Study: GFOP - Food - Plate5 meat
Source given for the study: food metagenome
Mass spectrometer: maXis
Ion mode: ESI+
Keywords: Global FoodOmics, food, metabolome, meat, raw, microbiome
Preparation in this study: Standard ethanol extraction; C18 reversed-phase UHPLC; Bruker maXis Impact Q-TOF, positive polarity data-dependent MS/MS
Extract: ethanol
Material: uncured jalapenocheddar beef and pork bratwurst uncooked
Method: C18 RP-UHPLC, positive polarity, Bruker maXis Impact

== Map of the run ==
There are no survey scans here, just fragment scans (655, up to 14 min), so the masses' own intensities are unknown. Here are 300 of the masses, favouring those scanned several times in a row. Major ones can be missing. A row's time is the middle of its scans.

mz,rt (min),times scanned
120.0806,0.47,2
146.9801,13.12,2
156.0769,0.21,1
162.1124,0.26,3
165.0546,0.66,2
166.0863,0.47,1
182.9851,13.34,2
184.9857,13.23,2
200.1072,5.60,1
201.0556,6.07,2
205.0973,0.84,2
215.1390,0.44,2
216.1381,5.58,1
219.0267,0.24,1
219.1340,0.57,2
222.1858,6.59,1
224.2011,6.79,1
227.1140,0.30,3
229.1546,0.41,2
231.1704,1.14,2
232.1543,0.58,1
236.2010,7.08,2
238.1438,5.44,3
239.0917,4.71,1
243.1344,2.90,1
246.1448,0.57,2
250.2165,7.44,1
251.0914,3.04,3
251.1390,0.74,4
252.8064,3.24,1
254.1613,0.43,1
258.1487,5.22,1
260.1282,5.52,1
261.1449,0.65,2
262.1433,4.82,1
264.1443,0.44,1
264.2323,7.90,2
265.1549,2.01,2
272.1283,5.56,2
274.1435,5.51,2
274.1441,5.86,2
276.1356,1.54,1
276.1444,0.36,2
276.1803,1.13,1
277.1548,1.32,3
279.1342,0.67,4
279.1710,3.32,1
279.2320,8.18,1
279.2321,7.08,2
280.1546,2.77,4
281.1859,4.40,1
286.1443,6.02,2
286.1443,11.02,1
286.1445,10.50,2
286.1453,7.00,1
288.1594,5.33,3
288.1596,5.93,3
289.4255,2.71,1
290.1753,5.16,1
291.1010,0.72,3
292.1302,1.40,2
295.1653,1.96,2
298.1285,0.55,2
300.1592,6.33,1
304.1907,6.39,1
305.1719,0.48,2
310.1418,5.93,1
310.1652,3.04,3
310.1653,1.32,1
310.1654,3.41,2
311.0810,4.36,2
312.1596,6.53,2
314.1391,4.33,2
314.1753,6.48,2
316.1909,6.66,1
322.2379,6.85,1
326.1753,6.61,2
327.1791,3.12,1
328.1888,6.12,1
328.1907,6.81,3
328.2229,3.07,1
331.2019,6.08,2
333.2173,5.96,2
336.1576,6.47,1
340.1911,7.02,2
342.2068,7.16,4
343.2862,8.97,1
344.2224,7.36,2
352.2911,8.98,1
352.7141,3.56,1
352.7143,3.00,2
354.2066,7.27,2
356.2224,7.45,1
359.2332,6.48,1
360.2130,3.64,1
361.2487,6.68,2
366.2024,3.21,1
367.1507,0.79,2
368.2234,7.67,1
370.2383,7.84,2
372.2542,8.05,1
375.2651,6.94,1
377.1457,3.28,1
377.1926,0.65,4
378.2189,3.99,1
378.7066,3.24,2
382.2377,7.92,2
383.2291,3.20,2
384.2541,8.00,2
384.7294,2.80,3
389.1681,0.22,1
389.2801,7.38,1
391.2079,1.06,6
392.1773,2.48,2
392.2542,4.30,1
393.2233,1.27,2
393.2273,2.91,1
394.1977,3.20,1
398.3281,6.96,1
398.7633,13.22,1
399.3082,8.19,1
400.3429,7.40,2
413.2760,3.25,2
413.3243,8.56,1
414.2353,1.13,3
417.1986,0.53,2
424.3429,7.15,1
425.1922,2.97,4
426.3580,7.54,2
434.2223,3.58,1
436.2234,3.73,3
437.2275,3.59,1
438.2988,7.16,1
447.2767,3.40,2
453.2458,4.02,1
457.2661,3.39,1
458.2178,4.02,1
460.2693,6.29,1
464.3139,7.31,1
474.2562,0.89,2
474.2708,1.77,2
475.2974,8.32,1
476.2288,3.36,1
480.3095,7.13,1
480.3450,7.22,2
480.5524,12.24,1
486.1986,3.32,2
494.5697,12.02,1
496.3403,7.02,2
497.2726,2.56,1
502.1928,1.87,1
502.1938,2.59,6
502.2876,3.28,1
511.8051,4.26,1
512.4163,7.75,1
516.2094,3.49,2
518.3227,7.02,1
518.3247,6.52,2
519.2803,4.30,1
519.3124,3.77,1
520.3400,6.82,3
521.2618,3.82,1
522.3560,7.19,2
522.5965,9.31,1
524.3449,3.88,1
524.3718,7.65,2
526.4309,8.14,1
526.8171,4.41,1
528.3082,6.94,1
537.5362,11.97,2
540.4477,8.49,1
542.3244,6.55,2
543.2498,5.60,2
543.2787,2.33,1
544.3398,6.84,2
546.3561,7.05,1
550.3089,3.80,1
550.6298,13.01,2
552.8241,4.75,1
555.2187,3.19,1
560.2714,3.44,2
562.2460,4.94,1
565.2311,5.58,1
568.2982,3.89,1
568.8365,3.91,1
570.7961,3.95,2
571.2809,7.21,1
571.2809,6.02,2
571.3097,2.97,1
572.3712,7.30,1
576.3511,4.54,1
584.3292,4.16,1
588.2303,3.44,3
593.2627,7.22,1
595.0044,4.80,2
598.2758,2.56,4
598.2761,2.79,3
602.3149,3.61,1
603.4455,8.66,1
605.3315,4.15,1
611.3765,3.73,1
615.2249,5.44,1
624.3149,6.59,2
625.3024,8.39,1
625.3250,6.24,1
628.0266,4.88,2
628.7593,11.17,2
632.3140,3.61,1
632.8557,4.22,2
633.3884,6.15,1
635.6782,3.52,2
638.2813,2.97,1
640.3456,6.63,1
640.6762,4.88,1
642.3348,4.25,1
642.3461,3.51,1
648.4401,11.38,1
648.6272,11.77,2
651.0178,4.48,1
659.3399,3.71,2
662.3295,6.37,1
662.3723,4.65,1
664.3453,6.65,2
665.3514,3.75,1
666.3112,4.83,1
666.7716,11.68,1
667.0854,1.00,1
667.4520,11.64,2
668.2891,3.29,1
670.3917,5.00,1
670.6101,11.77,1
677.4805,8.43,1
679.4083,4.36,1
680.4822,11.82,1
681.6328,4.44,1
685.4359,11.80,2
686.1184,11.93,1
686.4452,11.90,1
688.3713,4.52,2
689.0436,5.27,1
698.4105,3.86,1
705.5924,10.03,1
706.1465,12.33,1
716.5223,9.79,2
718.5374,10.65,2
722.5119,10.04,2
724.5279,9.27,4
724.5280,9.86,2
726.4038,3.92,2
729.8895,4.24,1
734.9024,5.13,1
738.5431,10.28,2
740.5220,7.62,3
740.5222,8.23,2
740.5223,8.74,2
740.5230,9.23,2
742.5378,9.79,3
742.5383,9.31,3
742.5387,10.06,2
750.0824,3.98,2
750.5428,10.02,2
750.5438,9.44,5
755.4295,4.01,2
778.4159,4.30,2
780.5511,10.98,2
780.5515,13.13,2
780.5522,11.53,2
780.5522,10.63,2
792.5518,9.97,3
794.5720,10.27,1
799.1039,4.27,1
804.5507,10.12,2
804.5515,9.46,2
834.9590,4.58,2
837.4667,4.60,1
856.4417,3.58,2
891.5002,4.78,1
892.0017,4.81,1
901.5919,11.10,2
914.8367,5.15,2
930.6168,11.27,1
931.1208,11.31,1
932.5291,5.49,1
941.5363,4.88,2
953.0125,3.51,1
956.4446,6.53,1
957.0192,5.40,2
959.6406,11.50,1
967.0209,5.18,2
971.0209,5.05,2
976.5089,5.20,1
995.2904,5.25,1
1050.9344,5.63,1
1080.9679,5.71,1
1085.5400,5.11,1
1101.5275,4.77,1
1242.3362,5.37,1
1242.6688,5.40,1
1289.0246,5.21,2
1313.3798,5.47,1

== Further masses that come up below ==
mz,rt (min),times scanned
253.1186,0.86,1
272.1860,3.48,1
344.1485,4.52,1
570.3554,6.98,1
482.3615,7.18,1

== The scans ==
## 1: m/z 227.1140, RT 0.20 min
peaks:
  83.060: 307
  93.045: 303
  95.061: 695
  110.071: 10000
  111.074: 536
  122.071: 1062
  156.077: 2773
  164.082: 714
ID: [M+H]+, C9H14N4O3, NCCC(O)=NC(Cc1cnc[nH]1)C(=O)O, Carnosine [level 2].
Peak formulas, by exact mass: 83.060 C4H7N2+ (piece *Cc1cnc[nH]1); 93.045 C5H5N2+; 95.061 C5H7N2+; 110.071 C5H8N3+ histidine immonium; 122.071 C6H8N3+; 156.077 C6H10N3O2+ (loss of C3H5NO); 164.082 C8H10N3O+ (loss of CH5NO2)

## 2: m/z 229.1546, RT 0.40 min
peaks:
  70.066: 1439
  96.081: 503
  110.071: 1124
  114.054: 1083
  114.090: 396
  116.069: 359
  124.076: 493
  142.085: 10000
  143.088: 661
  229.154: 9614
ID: [M]+ of C11H21N2O3, probably Tmap, CC(C(=O)N1CCCC1C(=O)[O-])[N+](C)(C)C. A better scan would help confirm this.
Peak formulas, by exact mass: 70.066 C4H8N+ pyrrolinium (proline/pyrrolidine immonium); 96.081 C6H10N+; 114.054 C5H8NO2+; 124.076 C7H10NO+; 142.085 C7H12NO2+ (loss of C4H9NO); 229.154 C11H21N2O3+ (precursor)
Structure candidates for C11H20N2O3 [M]+, most likely first: Tmap, CC(C(=O)N1CCCC1C(=O)[O-])[N+](C)(C)C, p=73%; other, p=27%

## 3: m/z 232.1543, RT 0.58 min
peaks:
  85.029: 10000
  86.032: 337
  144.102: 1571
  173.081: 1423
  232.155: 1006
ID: CAR 4:0, C11H21NO4, [M+H]+; acylcarnitine by its class-specific fragments.
Peak formulas, by exact mass: 85.029 C4H5O2+; 144.102 C7H14NO2+ (loss of C4H8O2); 173.081 C8H13O4+ (loss of C3H9N); 232.155 C11H22NO4+ (precursor)

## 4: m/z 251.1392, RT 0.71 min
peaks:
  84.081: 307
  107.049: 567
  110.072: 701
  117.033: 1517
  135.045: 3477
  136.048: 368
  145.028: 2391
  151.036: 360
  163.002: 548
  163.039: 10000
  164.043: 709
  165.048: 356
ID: [M+H]+ of C13H18N2O3, probably Caffeoyl putrescin, NCCCCNC(=O)C=Cc1ccc(O)c(O)c1.
Peak formulas, by exact mass: 107.049 C7H7O+; 117.033 C8H5O+; 163.039 C9H7O3+ caffeoyl acylium
Structure candidates for C13H18N2O3 [M+H]+, most likely first: Caffeoyl putrescin, NCCCCNC(=O)C=Cc1ccc(O)c(O)c1, p=87%; other, p=13%

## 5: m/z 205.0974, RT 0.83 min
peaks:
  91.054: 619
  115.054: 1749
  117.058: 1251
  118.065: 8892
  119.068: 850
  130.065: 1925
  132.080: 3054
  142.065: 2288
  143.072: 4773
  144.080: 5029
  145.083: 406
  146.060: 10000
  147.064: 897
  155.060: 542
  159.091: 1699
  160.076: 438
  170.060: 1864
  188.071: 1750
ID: Putatively Tryptophan (C11H12N2O2, [M+H]+): NC(Cc1c[nH]c2ccccc12)C(=O)O.
Peak formulas, by exact mass: 91.054 C7H7+; 115.054 C9H7+ (loss of C2H6N2O2); 117.058 C8H7N+•; 118.065 C8H8N+ (piece *c1c[nH]c2ccccc12); 130.065 C9H8N+ indolylmethyl (quinolinium); 132.080 C9H10N+ (piece *Cc1c[nH]c2ccccc12); 142.065 C10H8N+ (loss of CH5NO2); 143.072 C10H9N+•; 144.080 C10H10N+ (loss of CH3NO2); 146.060 C9H8NO+ (loss of C2H5NO); 159.091 C10H11N2+ tryptophan immonium; 170.060 C11H8NO+ (loss of H2O + NH3); 188.071 C11H10NO2+ (loss of NH3)

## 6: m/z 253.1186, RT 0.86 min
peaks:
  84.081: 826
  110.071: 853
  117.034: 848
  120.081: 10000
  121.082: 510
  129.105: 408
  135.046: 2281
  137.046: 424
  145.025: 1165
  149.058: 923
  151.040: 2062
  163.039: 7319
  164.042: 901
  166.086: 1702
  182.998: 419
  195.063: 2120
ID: Likely Ser-phe, NC(CO)C(=O)NC(Cc1ccccc1)C(=O)O or a close isomer (C12H16N2O4, [M+H]+). Likely class: Carboxylic acids and derivatives.
Peak formulas, by exact mass: 84.081 C5H10N+; 117.034 C8H5O+; 120.081 C8H10N+; 145.025 C4H5N2O4+; 163.039 C9H7O3+ (loss of C3H10N2O); 166.086 C9H12NO2+ (loss of C3H5NO2)
Structure candidates for C12H16N2O4 [M+H]+, most likely first: Ser-phe, NC(CO)C(=O)NC(Cc1ccccc1)C(=O)O, p=43%; other, p=57%

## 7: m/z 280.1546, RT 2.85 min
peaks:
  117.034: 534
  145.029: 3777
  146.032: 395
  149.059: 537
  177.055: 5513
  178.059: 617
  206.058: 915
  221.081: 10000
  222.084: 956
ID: [M]+ of C15H22NO4, probably Feruloylcholine, COc1cc(C=CC(=O)OCC[N+](C)(C)C)ccc1O. Likely class: Cinnamic acids and derivatives.
Peak formulas, by exact mass: 117.034 C8H5O+; 145.029 C9H5O2+; 149.059 C9H9O2+ (piece *C=Cc1ccc(O)c(OC)c1); 177.055 C10H9O3+ feruloyl acylium; 221.081 C12H13O4+ (piece *CCOC(=O)C=Cc1ccc(O)c(OC)c1)
Structure candidates for C15H22NO4 [M]+, most likely first: Feruloylcholine, COc1cc(C=CC(=O)OCC[N+](C)(C)C)ccc1O, p=77%; COc1ccc(C=CC(=O)OCC[N+](C)(C)C)cc1O, p=5%; other, p=18%

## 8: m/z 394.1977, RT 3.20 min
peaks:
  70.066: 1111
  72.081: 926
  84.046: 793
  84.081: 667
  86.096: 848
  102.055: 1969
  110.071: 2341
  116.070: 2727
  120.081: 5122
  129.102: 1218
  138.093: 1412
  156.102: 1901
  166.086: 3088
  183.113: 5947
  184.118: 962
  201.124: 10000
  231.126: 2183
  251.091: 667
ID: Formula C19H27N3O6, ion [M+H]+. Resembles Glu-Val-Phe (CC(C)C(NC(=O)C(N)CCC(=O)O)C(=O)NC(Cc1ccccc1)C(=O)O) but not peak for peak; possibly an isomer.
Peak formulas, by exact mass: 72.081 C4H10N+; 84.081 C5H10N+; 86.096 C5H12N+; 102.055 C4H8NO2+; 110.071 C5H8N3+; 116.070 C5H10NO2+; 120.081 C8H10N+; 129.102 C6H13N2O+; 156.102 C8H14NO2+; 166.086 C9H12NO2+; 183.113 C9H15N2O2+; 201.124 C9H17N2O3+

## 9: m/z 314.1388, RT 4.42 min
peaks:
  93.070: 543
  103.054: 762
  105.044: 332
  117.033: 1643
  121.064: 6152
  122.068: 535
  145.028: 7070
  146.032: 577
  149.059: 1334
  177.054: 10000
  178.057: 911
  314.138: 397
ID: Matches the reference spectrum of feruloyltyramine. Formula C18H19NO4, ion [M+H]+, structure COc1cc(C=CC(=O)NCCc2ccc(O)cc2)ccc1O.
Peak formulas, by exact mass: 93.070 C7H9+; 103.054 C8H7+; 117.033 C8H5O+; 121.064 C8H9O+ (piece *CCc1ccc(O)cc1); 145.028 C9H5O2+; 149.059 C9H9O2+ (piece *C=Cc1ccc(O)c(OC)c1); 177.054 C10H9O3+ feruloyl acylium; 314.138 C18H20NO4+ (precursor)

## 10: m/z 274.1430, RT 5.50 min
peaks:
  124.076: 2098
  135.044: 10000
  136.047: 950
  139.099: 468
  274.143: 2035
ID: [M+H]+ of C16H19NO3, probably Piperamide-C5:1, O=C(C=CCCc1ccc2c(c1)OCO2)N1CCCC1. Likely class: Benzodioxoles.
Peak formulas, by exact mass: 124.076 C7H10NO+ (piece *C=CC(=O)N1CCCC1); 135.044 C8H7O2+ methylenedioxybenzyl or methoxybenzoyl; 274.143 C16H20NO3+ (precursor)
Structure candidates for C16H19NO3 [M+H]+, most likely first: Piperamide-C5:1, O=C(C=CCCc1ccc2c(c1)OCO2)N1CCCC1, p=71%; other, p=29%

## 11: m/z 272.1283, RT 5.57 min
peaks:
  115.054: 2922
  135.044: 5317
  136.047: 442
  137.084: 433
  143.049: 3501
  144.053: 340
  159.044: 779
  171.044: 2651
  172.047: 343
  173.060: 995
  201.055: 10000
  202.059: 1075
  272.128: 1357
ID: Level 2: Piperyline | C16H17NO3 | [M+H]+ | O=C(C=CC=Cc1ccc2c(c1)OCO2)N1CCCC1.
Peak formulas, by exact mass: 115.054 C9H7+; 135.044 C8H7O2+; 143.049 C10H7O+; 159.044 C10H7O2+; 171.044 C11H7O2+; 173.060 C11H9O2+ (piece *C=CC=Cc1ccc2c(c1)OCO2); 201.055 C12H9O3+ (piece *C(=O)C=CC=Cc1ccc2c(c1)OCO2); 272.128 C16H18NO3+ (precursor)

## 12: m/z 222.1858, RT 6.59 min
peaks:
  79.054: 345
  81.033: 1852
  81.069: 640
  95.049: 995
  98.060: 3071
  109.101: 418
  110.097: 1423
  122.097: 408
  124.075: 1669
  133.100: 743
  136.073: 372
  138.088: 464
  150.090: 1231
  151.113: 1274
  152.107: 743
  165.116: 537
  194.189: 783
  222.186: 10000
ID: Likely the lipid FA 10:2 amide of pyrrolidine (C14H23NO, [M+H]+).
Peak formulas, by exact mass: 79.054 C6H7+; 81.033 C5H5O+; 81.069 C6H9+; 95.049 C6H7O+; 98.060 C5H8NO+; 109.101 C8H13+; 110.097 C7H12N+; 122.097 C8H12N+; 124.075 C7H10NO+ (loss of C7H14); 133.100 C10H13+ (loss of C4H11NO); 150.090 C9H12NO+ (loss of C5H12); 152.107 C9H14NO+ (loss of C5H10); 222.186 C14H24NO+ (precursor)

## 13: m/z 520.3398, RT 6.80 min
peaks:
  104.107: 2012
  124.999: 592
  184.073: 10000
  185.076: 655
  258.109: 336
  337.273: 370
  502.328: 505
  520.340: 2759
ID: Fragments are those of a lysophosphatidylcholine. Mass fits LPC 18:2, C26H50NO7P, as [M+H]+.
Peak formulas, by exact mass: 104.107 C5H14NO+; 124.999 C2H6O4P+; 184.073 C5H15NO4P+; 502.328 C26H49NO6P+ (loss of H2O); 520.340 C26H51NO7P+ (precursor)

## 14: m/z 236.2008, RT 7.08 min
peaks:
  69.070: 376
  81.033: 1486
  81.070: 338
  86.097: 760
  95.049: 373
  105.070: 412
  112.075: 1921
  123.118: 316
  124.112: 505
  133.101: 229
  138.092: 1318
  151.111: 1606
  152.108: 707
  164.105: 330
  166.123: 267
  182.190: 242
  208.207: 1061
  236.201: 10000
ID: Likely the lipid FA 10:2 amide of piperidine (C15H25NO, [M+H]+).
Peak formulas, by exact mass: 69.070 C5H9+; 81.033 C5H5O+; 81.070 C6H9+; 86.097 C5H12N+; 95.049 C6H7O+; 105.070 C8H9+; 112.075 C6H10NO+; 123.118 C9H15+; 124.112 C8H14N+; 133.101 C10H13+; 138.092 C8H12NO+ (loss of C7H14); 151.111 C10H15O+ (loss of C5H11N); 166.123 C10H16NO+ (loss of C5H10); 182.190 C12H24N+ (loss of C3H2O); 236.201 C15H26NO+ (precursor)

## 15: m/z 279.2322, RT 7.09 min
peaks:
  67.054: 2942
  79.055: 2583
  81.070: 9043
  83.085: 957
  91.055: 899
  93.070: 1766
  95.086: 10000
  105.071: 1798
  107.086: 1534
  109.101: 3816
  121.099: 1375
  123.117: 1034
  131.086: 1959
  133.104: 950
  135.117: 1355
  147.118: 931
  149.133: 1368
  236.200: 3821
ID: Likely the lipid FA 18:3 (C18H30O2, [M+H]+).
Peak formulas, by exact mass: 67.054 C5H7+; 79.055 C6H7+; 81.070 C6H9+; 83.085 C6H11+; 93.070 C7H9+; 95.086 C7H11+; 107.086 C8H11+; 109.101 C8H13+; 123.117 C9H15+; 131.086 C10H11+; 135.117 C10H15+; 149.133 C11H17+

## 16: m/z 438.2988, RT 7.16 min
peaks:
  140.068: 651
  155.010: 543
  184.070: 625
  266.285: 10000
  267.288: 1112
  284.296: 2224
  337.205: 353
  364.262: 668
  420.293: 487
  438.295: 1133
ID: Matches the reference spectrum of LPE O-16:1: C21H44NO6P, ion [M+H]+.
Peak formulas, by exact mass: 155.010 C3H8O5P+; 266.285 C18H36N+; 364.262 C18H39NO4P+ (loss of C3H6O2); 438.295 C21H45NO6P+ (precursor)

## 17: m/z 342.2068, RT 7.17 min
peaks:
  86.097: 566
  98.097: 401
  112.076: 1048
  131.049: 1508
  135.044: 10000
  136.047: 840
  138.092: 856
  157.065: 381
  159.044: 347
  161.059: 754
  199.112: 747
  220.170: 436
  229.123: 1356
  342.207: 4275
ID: [M+H]+ of Pipernonaline (C21H27NO3); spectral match. O=C(C=CCCCCC=Cc1ccc2c(c1)OCO2)N1CCCCC1.
Peak formulas, by exact mass: 86.097 C5H12N+ (piece *N1CCCCC1); 98.097 C6H12N+; 112.076 C6H10NO+ (piece *C(=O)N1CCCCC1); 131.049 C9H7O+; 135.044 C8H7O2+; 138.092 C8H12NO+ (piece *C=CC(=O)N1CCCCC1); 157.065 C11H9O+; 159.044 C10H7O2+; 161.059 C10H9O2+ (piece *CC=Cc1ccc2c(c1)OCO2); 199.112 C14H15O+; 220.170 C14H22NO+ (piece *C=CCCCCC=CC(=O)N1CCCCC1); 229.123 C15H17O2+ (piece *C=CCCCCC=Cc1ccc2c(c1)OCO2); 342.207 C21H28NO3+ (precursor)

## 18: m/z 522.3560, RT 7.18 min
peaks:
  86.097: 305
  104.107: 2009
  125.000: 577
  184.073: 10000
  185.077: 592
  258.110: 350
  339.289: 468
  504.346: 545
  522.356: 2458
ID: Fragments are those of a lysophosphatidylcholine. Mass fits LPC 18:1, C26H52NO7P, as [M+H]+.
Peak formulas, by exact mass: 104.107 C5H14NO+; 125.000 C2H6O4P+; 184.073 C5H15NO4P+; 339.289 C21H39O3+; 504.346 C26H51NO6P+ (loss of H2O); 522.356 C26H53NO7P+ (precursor)

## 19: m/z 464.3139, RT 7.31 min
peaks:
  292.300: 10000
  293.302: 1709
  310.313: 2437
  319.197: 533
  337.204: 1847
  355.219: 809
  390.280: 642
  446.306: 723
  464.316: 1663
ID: [M+H]+ of LPE O-18:2, C23H46NO6P; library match, given at the level the spectrum supports.
Peak formulas, by exact mass: 292.300 C20H38N+; 464.316 C23H47NO6P+ (precursor)

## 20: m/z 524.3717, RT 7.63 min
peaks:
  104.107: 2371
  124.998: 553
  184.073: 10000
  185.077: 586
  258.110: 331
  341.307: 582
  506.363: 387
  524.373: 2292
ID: [M+H]+ of LPC 18:0, C26H54NO7P (rule-based lipid annotation).
Peak formulas, by exact mass: 104.107 C5H14NO+; 184.073 C5H15NO4P+; 524.373 C26H55NO7P+ (precursor)

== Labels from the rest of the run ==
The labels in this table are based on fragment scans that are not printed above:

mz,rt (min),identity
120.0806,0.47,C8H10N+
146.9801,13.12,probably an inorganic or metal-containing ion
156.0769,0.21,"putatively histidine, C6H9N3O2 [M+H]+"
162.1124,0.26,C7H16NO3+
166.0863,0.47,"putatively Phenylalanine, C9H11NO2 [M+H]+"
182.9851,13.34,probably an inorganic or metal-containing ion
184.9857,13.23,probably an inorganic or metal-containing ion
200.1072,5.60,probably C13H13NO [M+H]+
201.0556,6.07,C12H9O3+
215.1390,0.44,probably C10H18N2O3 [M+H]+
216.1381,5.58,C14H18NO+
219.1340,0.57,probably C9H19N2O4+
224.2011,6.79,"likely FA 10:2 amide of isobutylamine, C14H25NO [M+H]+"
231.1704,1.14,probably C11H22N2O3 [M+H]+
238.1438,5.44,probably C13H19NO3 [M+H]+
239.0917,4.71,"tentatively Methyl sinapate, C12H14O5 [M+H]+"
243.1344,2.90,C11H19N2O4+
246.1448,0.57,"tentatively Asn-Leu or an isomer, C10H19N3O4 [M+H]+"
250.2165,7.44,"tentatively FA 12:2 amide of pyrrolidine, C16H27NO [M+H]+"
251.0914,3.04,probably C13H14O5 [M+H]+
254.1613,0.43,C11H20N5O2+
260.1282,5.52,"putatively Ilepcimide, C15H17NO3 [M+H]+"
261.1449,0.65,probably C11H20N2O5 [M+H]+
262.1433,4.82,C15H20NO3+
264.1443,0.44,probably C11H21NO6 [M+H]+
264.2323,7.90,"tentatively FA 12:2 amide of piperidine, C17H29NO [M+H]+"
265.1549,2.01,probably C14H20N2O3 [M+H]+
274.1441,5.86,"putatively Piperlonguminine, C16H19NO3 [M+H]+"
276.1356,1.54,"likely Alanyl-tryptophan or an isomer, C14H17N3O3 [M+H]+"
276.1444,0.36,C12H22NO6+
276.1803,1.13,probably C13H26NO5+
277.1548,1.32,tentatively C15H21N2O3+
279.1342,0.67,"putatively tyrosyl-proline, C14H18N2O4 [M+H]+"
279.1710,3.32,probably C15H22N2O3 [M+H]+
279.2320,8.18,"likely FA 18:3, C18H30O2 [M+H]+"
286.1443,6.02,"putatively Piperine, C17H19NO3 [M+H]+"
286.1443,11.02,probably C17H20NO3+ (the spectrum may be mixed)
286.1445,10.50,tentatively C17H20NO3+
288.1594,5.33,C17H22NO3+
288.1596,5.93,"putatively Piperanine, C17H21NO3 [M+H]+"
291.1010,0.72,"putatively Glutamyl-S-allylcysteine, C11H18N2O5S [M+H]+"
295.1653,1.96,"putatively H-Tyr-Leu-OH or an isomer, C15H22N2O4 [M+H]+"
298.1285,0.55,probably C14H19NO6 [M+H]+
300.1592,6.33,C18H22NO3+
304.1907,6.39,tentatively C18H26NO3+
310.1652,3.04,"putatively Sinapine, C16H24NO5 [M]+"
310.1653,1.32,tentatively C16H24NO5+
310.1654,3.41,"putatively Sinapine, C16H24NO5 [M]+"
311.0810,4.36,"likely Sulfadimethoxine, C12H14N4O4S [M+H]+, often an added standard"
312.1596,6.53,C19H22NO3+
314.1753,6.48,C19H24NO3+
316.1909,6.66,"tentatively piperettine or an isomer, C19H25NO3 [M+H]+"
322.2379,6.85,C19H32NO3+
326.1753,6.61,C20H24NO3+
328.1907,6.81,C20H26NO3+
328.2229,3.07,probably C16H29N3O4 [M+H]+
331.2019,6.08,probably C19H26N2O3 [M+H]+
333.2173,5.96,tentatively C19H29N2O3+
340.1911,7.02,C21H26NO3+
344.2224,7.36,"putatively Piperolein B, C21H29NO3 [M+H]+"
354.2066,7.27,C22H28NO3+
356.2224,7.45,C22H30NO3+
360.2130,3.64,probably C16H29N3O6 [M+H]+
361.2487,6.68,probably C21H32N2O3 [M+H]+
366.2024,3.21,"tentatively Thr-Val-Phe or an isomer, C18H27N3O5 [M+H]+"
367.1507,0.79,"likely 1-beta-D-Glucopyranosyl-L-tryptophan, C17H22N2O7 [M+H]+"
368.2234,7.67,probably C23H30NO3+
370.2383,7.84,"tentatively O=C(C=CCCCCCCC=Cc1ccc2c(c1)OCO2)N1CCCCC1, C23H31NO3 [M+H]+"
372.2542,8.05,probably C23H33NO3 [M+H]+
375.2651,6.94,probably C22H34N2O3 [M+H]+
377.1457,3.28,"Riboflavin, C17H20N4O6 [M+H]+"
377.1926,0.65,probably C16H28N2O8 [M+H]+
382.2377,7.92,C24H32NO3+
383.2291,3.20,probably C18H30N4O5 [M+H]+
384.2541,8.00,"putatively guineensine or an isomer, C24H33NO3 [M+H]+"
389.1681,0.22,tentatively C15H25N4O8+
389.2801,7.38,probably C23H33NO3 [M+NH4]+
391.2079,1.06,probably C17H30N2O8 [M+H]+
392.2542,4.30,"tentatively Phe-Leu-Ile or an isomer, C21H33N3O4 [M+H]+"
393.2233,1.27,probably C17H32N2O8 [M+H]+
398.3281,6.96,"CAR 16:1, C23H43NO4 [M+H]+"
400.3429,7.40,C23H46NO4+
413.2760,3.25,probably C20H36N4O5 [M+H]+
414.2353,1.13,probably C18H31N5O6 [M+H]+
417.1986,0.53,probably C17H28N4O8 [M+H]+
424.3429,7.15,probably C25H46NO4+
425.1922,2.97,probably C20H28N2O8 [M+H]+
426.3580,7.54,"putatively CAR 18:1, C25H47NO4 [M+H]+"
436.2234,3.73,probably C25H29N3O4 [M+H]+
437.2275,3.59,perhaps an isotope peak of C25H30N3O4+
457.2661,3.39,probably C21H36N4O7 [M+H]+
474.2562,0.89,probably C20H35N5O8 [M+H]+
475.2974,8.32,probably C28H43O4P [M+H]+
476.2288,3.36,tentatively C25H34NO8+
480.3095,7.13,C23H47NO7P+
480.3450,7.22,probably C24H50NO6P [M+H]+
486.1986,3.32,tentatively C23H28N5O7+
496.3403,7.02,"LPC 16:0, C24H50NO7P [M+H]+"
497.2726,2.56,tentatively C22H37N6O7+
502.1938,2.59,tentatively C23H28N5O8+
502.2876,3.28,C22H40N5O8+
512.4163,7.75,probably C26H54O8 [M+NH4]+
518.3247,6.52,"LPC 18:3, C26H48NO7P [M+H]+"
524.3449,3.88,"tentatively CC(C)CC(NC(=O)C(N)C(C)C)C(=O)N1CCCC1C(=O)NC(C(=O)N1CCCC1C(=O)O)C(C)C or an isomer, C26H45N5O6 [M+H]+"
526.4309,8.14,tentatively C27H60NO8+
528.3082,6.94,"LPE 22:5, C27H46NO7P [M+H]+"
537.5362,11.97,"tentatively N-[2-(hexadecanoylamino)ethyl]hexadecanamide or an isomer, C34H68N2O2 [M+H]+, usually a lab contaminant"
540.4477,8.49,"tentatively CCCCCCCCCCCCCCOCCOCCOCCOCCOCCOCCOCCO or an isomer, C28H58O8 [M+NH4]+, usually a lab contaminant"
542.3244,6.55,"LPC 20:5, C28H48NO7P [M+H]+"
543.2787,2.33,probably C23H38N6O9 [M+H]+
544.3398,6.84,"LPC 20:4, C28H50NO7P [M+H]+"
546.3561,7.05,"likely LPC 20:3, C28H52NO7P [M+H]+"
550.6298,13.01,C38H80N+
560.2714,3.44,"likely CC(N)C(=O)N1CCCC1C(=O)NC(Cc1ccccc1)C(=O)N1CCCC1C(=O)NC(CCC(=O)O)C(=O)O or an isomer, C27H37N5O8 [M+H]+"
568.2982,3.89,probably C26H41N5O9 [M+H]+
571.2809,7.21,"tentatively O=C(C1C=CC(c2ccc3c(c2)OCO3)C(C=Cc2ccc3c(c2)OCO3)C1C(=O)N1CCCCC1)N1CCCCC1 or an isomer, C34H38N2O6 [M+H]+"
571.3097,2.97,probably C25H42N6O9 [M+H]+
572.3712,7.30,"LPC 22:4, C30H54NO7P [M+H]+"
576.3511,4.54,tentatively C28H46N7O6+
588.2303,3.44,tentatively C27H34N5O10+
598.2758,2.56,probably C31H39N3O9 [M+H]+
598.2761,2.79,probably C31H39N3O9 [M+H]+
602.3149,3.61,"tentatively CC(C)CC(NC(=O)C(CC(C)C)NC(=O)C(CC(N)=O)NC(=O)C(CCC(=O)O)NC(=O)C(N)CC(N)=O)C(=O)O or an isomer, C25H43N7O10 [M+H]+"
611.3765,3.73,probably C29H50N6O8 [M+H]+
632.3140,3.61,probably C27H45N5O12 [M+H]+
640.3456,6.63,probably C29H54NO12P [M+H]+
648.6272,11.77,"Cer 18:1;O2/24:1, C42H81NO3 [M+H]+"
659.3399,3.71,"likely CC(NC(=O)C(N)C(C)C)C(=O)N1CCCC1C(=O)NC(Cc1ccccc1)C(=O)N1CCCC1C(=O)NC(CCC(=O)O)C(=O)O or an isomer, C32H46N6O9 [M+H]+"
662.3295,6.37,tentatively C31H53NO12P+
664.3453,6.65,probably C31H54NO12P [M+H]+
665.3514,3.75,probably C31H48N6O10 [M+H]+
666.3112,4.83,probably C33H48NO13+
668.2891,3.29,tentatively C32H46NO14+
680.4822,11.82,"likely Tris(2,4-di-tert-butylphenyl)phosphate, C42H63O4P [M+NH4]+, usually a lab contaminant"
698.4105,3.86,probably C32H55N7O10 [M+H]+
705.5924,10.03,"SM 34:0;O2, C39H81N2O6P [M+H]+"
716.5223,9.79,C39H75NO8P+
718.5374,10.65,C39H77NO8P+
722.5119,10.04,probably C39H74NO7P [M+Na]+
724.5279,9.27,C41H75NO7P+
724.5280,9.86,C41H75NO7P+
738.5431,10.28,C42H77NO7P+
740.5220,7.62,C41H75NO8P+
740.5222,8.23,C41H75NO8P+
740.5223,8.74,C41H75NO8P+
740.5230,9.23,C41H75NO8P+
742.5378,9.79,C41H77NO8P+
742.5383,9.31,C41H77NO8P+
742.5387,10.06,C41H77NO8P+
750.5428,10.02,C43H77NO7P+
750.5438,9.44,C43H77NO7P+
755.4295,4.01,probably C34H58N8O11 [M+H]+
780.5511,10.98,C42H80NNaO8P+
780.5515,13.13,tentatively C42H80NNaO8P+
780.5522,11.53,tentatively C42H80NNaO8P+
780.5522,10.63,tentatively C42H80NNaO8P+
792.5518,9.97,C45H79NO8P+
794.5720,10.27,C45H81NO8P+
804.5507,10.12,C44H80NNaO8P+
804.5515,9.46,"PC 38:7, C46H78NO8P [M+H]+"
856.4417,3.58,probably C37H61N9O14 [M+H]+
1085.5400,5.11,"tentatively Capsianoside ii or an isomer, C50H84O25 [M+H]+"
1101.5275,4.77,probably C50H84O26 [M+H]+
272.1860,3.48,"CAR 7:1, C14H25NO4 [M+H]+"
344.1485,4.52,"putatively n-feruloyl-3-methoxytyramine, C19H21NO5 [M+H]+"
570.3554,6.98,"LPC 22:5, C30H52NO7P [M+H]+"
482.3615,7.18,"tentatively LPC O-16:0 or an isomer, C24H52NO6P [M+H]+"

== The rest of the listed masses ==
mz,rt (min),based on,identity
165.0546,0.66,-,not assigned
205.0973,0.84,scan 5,"putatively Tryptophan, C11H12N2O2 [M+H]+"
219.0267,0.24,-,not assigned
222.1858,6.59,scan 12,"likely FA 10:2 amide of pyrrolidine, C14H23NO [M+H]+"
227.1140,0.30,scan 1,"putatively Carnosine, C9H14N4O3 [M+H]+"
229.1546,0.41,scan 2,"likely Tmap, C11H21N2O3 [M]+"
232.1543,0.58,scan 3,"CAR 4:0, C11H21NO4 [M+H]+"
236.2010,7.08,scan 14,"likely FA 10:2 amide of piperidine, C15H25NO [M+H]+"
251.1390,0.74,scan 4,"likely Caffeoyl putrescin, C13H18N2O3 [M+H]+"
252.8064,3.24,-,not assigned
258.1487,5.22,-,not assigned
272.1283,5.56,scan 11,"putatively Piperyline, C16H17NO3 [M+H]+"
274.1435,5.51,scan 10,"likely Piperamide-C5:1, C16H19NO3 [M+H]+"
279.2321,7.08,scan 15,"likely FA 18:3, C18H30O2 [M+H]+"
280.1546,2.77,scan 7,"likely Feruloylcholine, C15H22NO4 [M]+"
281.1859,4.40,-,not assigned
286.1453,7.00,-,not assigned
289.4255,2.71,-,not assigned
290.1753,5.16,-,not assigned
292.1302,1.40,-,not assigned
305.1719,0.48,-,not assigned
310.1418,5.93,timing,probably [M+Na]+ of the molecule that gives 288.1596 (putatively Piperanine)
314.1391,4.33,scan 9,"putatively feruloyltyramine, C18H19NO4 [M+H]+"
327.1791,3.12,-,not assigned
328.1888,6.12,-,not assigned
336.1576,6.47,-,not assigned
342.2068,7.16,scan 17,"putatively Pipernonaline, C21H27NO3 [M+H]+"
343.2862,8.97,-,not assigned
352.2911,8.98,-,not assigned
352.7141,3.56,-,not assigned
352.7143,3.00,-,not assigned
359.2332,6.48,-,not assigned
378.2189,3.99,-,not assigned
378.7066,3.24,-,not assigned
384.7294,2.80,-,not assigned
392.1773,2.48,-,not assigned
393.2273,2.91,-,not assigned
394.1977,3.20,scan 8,"tentatively Glu-Val-Phe or an isomer, C19H27N3O6 [M+H]+"
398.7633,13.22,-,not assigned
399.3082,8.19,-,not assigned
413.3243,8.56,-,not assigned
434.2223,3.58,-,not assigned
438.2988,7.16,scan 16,"putatively LPE O-16:1, C21H44NO6P [M+H]+"
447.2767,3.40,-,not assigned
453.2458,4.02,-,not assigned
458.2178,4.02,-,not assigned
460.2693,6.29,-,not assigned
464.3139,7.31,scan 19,"putatively LPE O-18:2, C23H46NO6P [M+H]+"
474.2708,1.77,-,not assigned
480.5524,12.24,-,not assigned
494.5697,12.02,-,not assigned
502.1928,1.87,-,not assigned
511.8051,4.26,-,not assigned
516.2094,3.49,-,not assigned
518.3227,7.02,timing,probably [M+Na]+ of the molecule that gives 496.3403 (LPC 16:0)
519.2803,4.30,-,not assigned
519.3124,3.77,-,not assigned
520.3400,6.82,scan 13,"LPC 18:2, C26H50NO7P [M+H]+"
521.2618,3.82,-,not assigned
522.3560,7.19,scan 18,"LPC 18:1, C26H52NO7P [M+H]+"
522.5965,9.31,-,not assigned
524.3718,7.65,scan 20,"LPC 18:0, C26H54NO7P [M+H]+"
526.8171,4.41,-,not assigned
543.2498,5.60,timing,probably [2M+H]+ of the molecule that gives 272.1283 (putatively Piperyline)
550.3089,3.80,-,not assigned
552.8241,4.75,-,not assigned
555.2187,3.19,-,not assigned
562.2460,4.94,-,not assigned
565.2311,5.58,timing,probably [2M+Na]+ of the molecule that gives 272.1283 (putatively Piperyline)
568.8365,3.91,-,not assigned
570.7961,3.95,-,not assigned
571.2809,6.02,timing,probably [2M+H]+ of the molecule that gives 286.1443 (putatively Piperine)
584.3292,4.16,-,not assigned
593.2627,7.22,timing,probably [M+Na]+ of the molecule that gives 571.2809 (C34H38N2O6)
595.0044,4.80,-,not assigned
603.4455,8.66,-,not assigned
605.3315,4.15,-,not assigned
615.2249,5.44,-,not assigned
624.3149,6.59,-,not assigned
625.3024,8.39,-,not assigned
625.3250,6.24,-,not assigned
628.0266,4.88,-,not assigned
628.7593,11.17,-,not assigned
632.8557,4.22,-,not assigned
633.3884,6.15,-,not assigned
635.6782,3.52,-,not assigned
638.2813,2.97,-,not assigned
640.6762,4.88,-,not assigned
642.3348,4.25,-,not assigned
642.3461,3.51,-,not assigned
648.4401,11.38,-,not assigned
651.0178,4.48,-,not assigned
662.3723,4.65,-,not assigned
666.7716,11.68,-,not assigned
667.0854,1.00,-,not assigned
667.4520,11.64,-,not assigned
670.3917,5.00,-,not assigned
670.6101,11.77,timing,probably [M+Na]+ of the molecule that gives 648.6272 (Cer 18:1;O2/24:1)
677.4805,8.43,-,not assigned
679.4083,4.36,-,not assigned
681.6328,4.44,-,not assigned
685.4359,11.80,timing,"probably [M+Na]+ of the molecule that gives 680.4822 (likely Tris(2,4-di-tert-butylphenyl)phosphate), usually a lab contaminant"
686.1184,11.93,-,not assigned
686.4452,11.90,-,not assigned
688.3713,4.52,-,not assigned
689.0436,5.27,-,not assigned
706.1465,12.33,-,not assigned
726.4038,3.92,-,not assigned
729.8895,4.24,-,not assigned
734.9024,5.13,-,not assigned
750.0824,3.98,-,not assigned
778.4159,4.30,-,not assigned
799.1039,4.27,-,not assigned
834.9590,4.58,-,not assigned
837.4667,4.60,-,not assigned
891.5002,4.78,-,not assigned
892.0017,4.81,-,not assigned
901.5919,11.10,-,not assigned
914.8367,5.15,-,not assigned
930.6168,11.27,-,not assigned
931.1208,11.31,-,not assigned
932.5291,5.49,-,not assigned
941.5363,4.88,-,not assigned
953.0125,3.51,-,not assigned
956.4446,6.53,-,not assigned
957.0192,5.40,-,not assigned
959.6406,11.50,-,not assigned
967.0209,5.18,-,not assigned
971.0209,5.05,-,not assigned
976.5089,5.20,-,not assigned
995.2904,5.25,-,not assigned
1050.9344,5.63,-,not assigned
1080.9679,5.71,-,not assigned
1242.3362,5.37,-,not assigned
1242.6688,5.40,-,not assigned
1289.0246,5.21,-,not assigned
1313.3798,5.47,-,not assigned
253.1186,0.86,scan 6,"likely Ser-phe or an isomer, C12H16N2O4 [M+H]+"

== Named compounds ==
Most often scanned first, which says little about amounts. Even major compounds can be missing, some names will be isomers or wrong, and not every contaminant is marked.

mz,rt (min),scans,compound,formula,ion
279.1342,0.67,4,putatively tyrosyl-proline,C14H18N2O4,[M+H]+
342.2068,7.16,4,putatively Pipernonaline,C21H27NO3,[M+H]+
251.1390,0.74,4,likely Caffeoyl putrescin,C13H18N2O3,[M+H]+
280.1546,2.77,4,likely Feruloylcholine,C15H22NO4,[M]+
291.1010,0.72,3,putatively Glutamyl-S-allylcysteine,C11H18N2O5S,[M+H]+
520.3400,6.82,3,LPC 18:2,C26H50NO7P,[M+H]+
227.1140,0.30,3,putatively Carnosine,C9H14N4O3,[M+H]+
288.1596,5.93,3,putatively Piperanine,C17H21NO3,[M+H]+
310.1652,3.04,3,putatively Sinapine,C16H24NO5,[M]+
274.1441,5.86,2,putatively Piperlonguminine,C16H19NO3,[M+H]+
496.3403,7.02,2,LPC 16:0,C24H50NO7P,[M+H]+
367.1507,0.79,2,likely 1-beta-D-Glucopyranosyl-L-tryptophan,C17H22N2O7,[M+H]+
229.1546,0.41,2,likely Tmap,C11H21N2O3,[M]+
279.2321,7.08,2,likely FA 18:3,C18H30O2,[M+H]+
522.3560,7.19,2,LPC 18:1,C26H52NO7P,[M+H]+
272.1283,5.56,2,putatively Piperyline,C16H17NO3,[M+H]+
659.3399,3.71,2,likely CC(NC(=O)C(N)C(C)C)C(=O)N1CCCC1C(=O)NC(Cc1ccccc1)C(=O)N1CCCC1C(=O)NC(CCC(=O)O)C(=O)O or an isomer,C32H46N6O9,[M+H]+
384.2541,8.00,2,putatively guineensine or an isomer,C24H33NO3,[M+H]+
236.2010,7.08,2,likely FA 10:2 amide of piperidine,C15H25NO,[M+H]+
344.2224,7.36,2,putatively Piperolein B,C21H29NO3,[M+H]+
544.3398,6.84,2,LPC 20:4,C28H50NO7P,[M+H]+
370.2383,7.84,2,tentatively O=C(C=CCCCCCCC=Cc1ccc2c(c1)OCO2)N1CCCCC1,C23H31NO3,[M+H]+
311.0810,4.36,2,"likely Sulfadimethoxine, often an added standard",C12H14N4O4S,[M+H]+
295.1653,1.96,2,putatively H-Tyr-Leu-OH or an isomer,C15H22N2O4,[M+H]+
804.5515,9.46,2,PC 38:7,C46H78NO8P,[M+H]+
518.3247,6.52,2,LPC 18:3,C26H48NO7P,[M+H]+
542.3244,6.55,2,LPC 20:5,C28H48NO7P,[M+H]+
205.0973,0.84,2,putatively Tryptophan,C11H12N2O2,[M+H]+
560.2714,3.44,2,likely CC(N)C(=O)N1CCCC1C(=O)NC(Cc1ccccc1)C(=O)N1CCCC1C(=O)NC(CCC(=O)O)C(=O)O or an isomer,C27H37N5O8,[M+H]+
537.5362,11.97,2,"tentatively N-[2-(hexadecanoylamino)ethyl]hexadecanamide or an isomer, usually a lab contaminant",C34H68N2O2,[M+H]+
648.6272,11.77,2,Cer 18:1;O2/24:1,C42H81NO3,[M+H]+
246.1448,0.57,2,tentatively Asn-Leu or an isomer,C10H19N3O4,[M+H]+
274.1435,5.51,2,likely Piperamide-C5:1,C16H19NO3,[M+H]+
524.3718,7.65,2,LPC 18:0,C26H54NO7P,[M+H]+
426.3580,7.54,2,putatively CAR 18:1,C25H47NO4,[M+H]+
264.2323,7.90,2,tentatively FA 12:2 amide of piperidine,C17H29NO,[M+H]+
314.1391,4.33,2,putatively feruloyltyramine,C18H19NO4,[M+H]+
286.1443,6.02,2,putatively Piperine,C17H19NO3,[M+H]+
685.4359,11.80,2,"likely Tris(2,4-di-tert-butylphenyl)phosphate, usually a lab contaminant",C42H63O4P,probably [M+Na]+
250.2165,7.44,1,tentatively FA 12:2 amide of pyrrolidine,C16H27NO,[M+H]+
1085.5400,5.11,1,tentatively Capsianoside ii or an isomer,C50H84O25,[M+H]+
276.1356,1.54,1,likely Alanyl-tryptophan or an isomer,C14H17N3O3,[M+H]+
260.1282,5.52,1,putatively Ilepcimide,C15H17NO3,[M+H]+
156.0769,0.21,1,putatively histidine,C6H9N3O2,[M+H]+
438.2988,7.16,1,putatively LPE O-16:1,C21H44NO6P,[M+H]+
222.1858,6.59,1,likely FA 10:2 amide of pyrrolidine,C14H23NO,[M+H]+
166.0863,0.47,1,putatively Phenylalanine,C9H11NO2,[M+H]+
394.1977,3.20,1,tentatively Glu-Val-Phe or an isomer,C19H27N3O6,[M+H]+
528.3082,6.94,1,LPE 22:5,C27H46NO7P,[M+H]+
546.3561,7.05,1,likely LPC 20:3,C28H52NO7P,[M+H]+
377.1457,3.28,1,Riboflavin,C17H20N4O6,[M+H]+
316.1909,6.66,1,tentatively piperettine or an isomer,C19H25NO3,[M+H]+
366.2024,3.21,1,tentatively Thr-Val-Phe or an isomer,C18H27N3O5,[M+H]+
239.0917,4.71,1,tentatively Methyl sinapate,C12H14O5,[M+H]+
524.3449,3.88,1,tentatively CC(C)CC(NC(=O)C(N)C(C)C)C(=O)N1CCCC1C(=O)NC(C(=O)N1CCCC1C(=O)O)C(C)C or an isomer,C26H45N5O6,[M+H]+
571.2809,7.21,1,tentatively O=C(C1C=CC(c2ccc3c(c2)OCO3)C(C=Cc2ccc3c(c2)OCO3)C1C(=O)N1CCCCC1)N1CCCCC1 or an isomer,C34H38N2O6,[M+H]+
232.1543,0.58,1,CAR 4:0,C11H21NO4,[M+H]+
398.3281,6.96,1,CAR 16:1,C23H43NO4,[M+H]+
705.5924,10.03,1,SM 34:0;O2,C39H81N2O6P,[M+H]+
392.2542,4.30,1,tentatively Phe-Leu-Ile or an isomer,C21H33N3O4,[M+H]+
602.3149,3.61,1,tentatively CC(C)CC(NC(=O)C(CC(C)C)NC(=O)C(CC(N)=O)NC(=O)C(CCC(=O)O)NC(=O)C(N)CC(N)=O)C(=O)O or an isomer,C25H43N7O10,[M+H]+
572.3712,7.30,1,LPC 22:4,C30H54NO7P,[M+H]+
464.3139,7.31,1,putatively LPE O-18:2,C23H46NO6P,[M+H]+
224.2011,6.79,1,likely FA 10:2 amide of isobutylamine,C14H25NO,[M+H]+
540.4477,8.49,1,"tentatively CCCCCCCCCCCCCCOCCOCCOCCOCCOCCOCCOCCO or an isomer, usually a lab contaminant",C28H58O8,[M+NH4]+
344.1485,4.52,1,putatively n-feruloyl-3-methoxytyramine,C19H21NO5,[M+H]+
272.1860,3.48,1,CAR 7:1,C14H25NO4,[M+H]+
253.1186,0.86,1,likely Ser-phe or an isomer,C12H16N2O4,[M+H]+
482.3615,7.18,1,tentatively LPC O-16:0 or an isomer,C24H52NO6P,[M+H]+
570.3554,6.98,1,LPC 22:5,C30H52NO7P,[M+H]+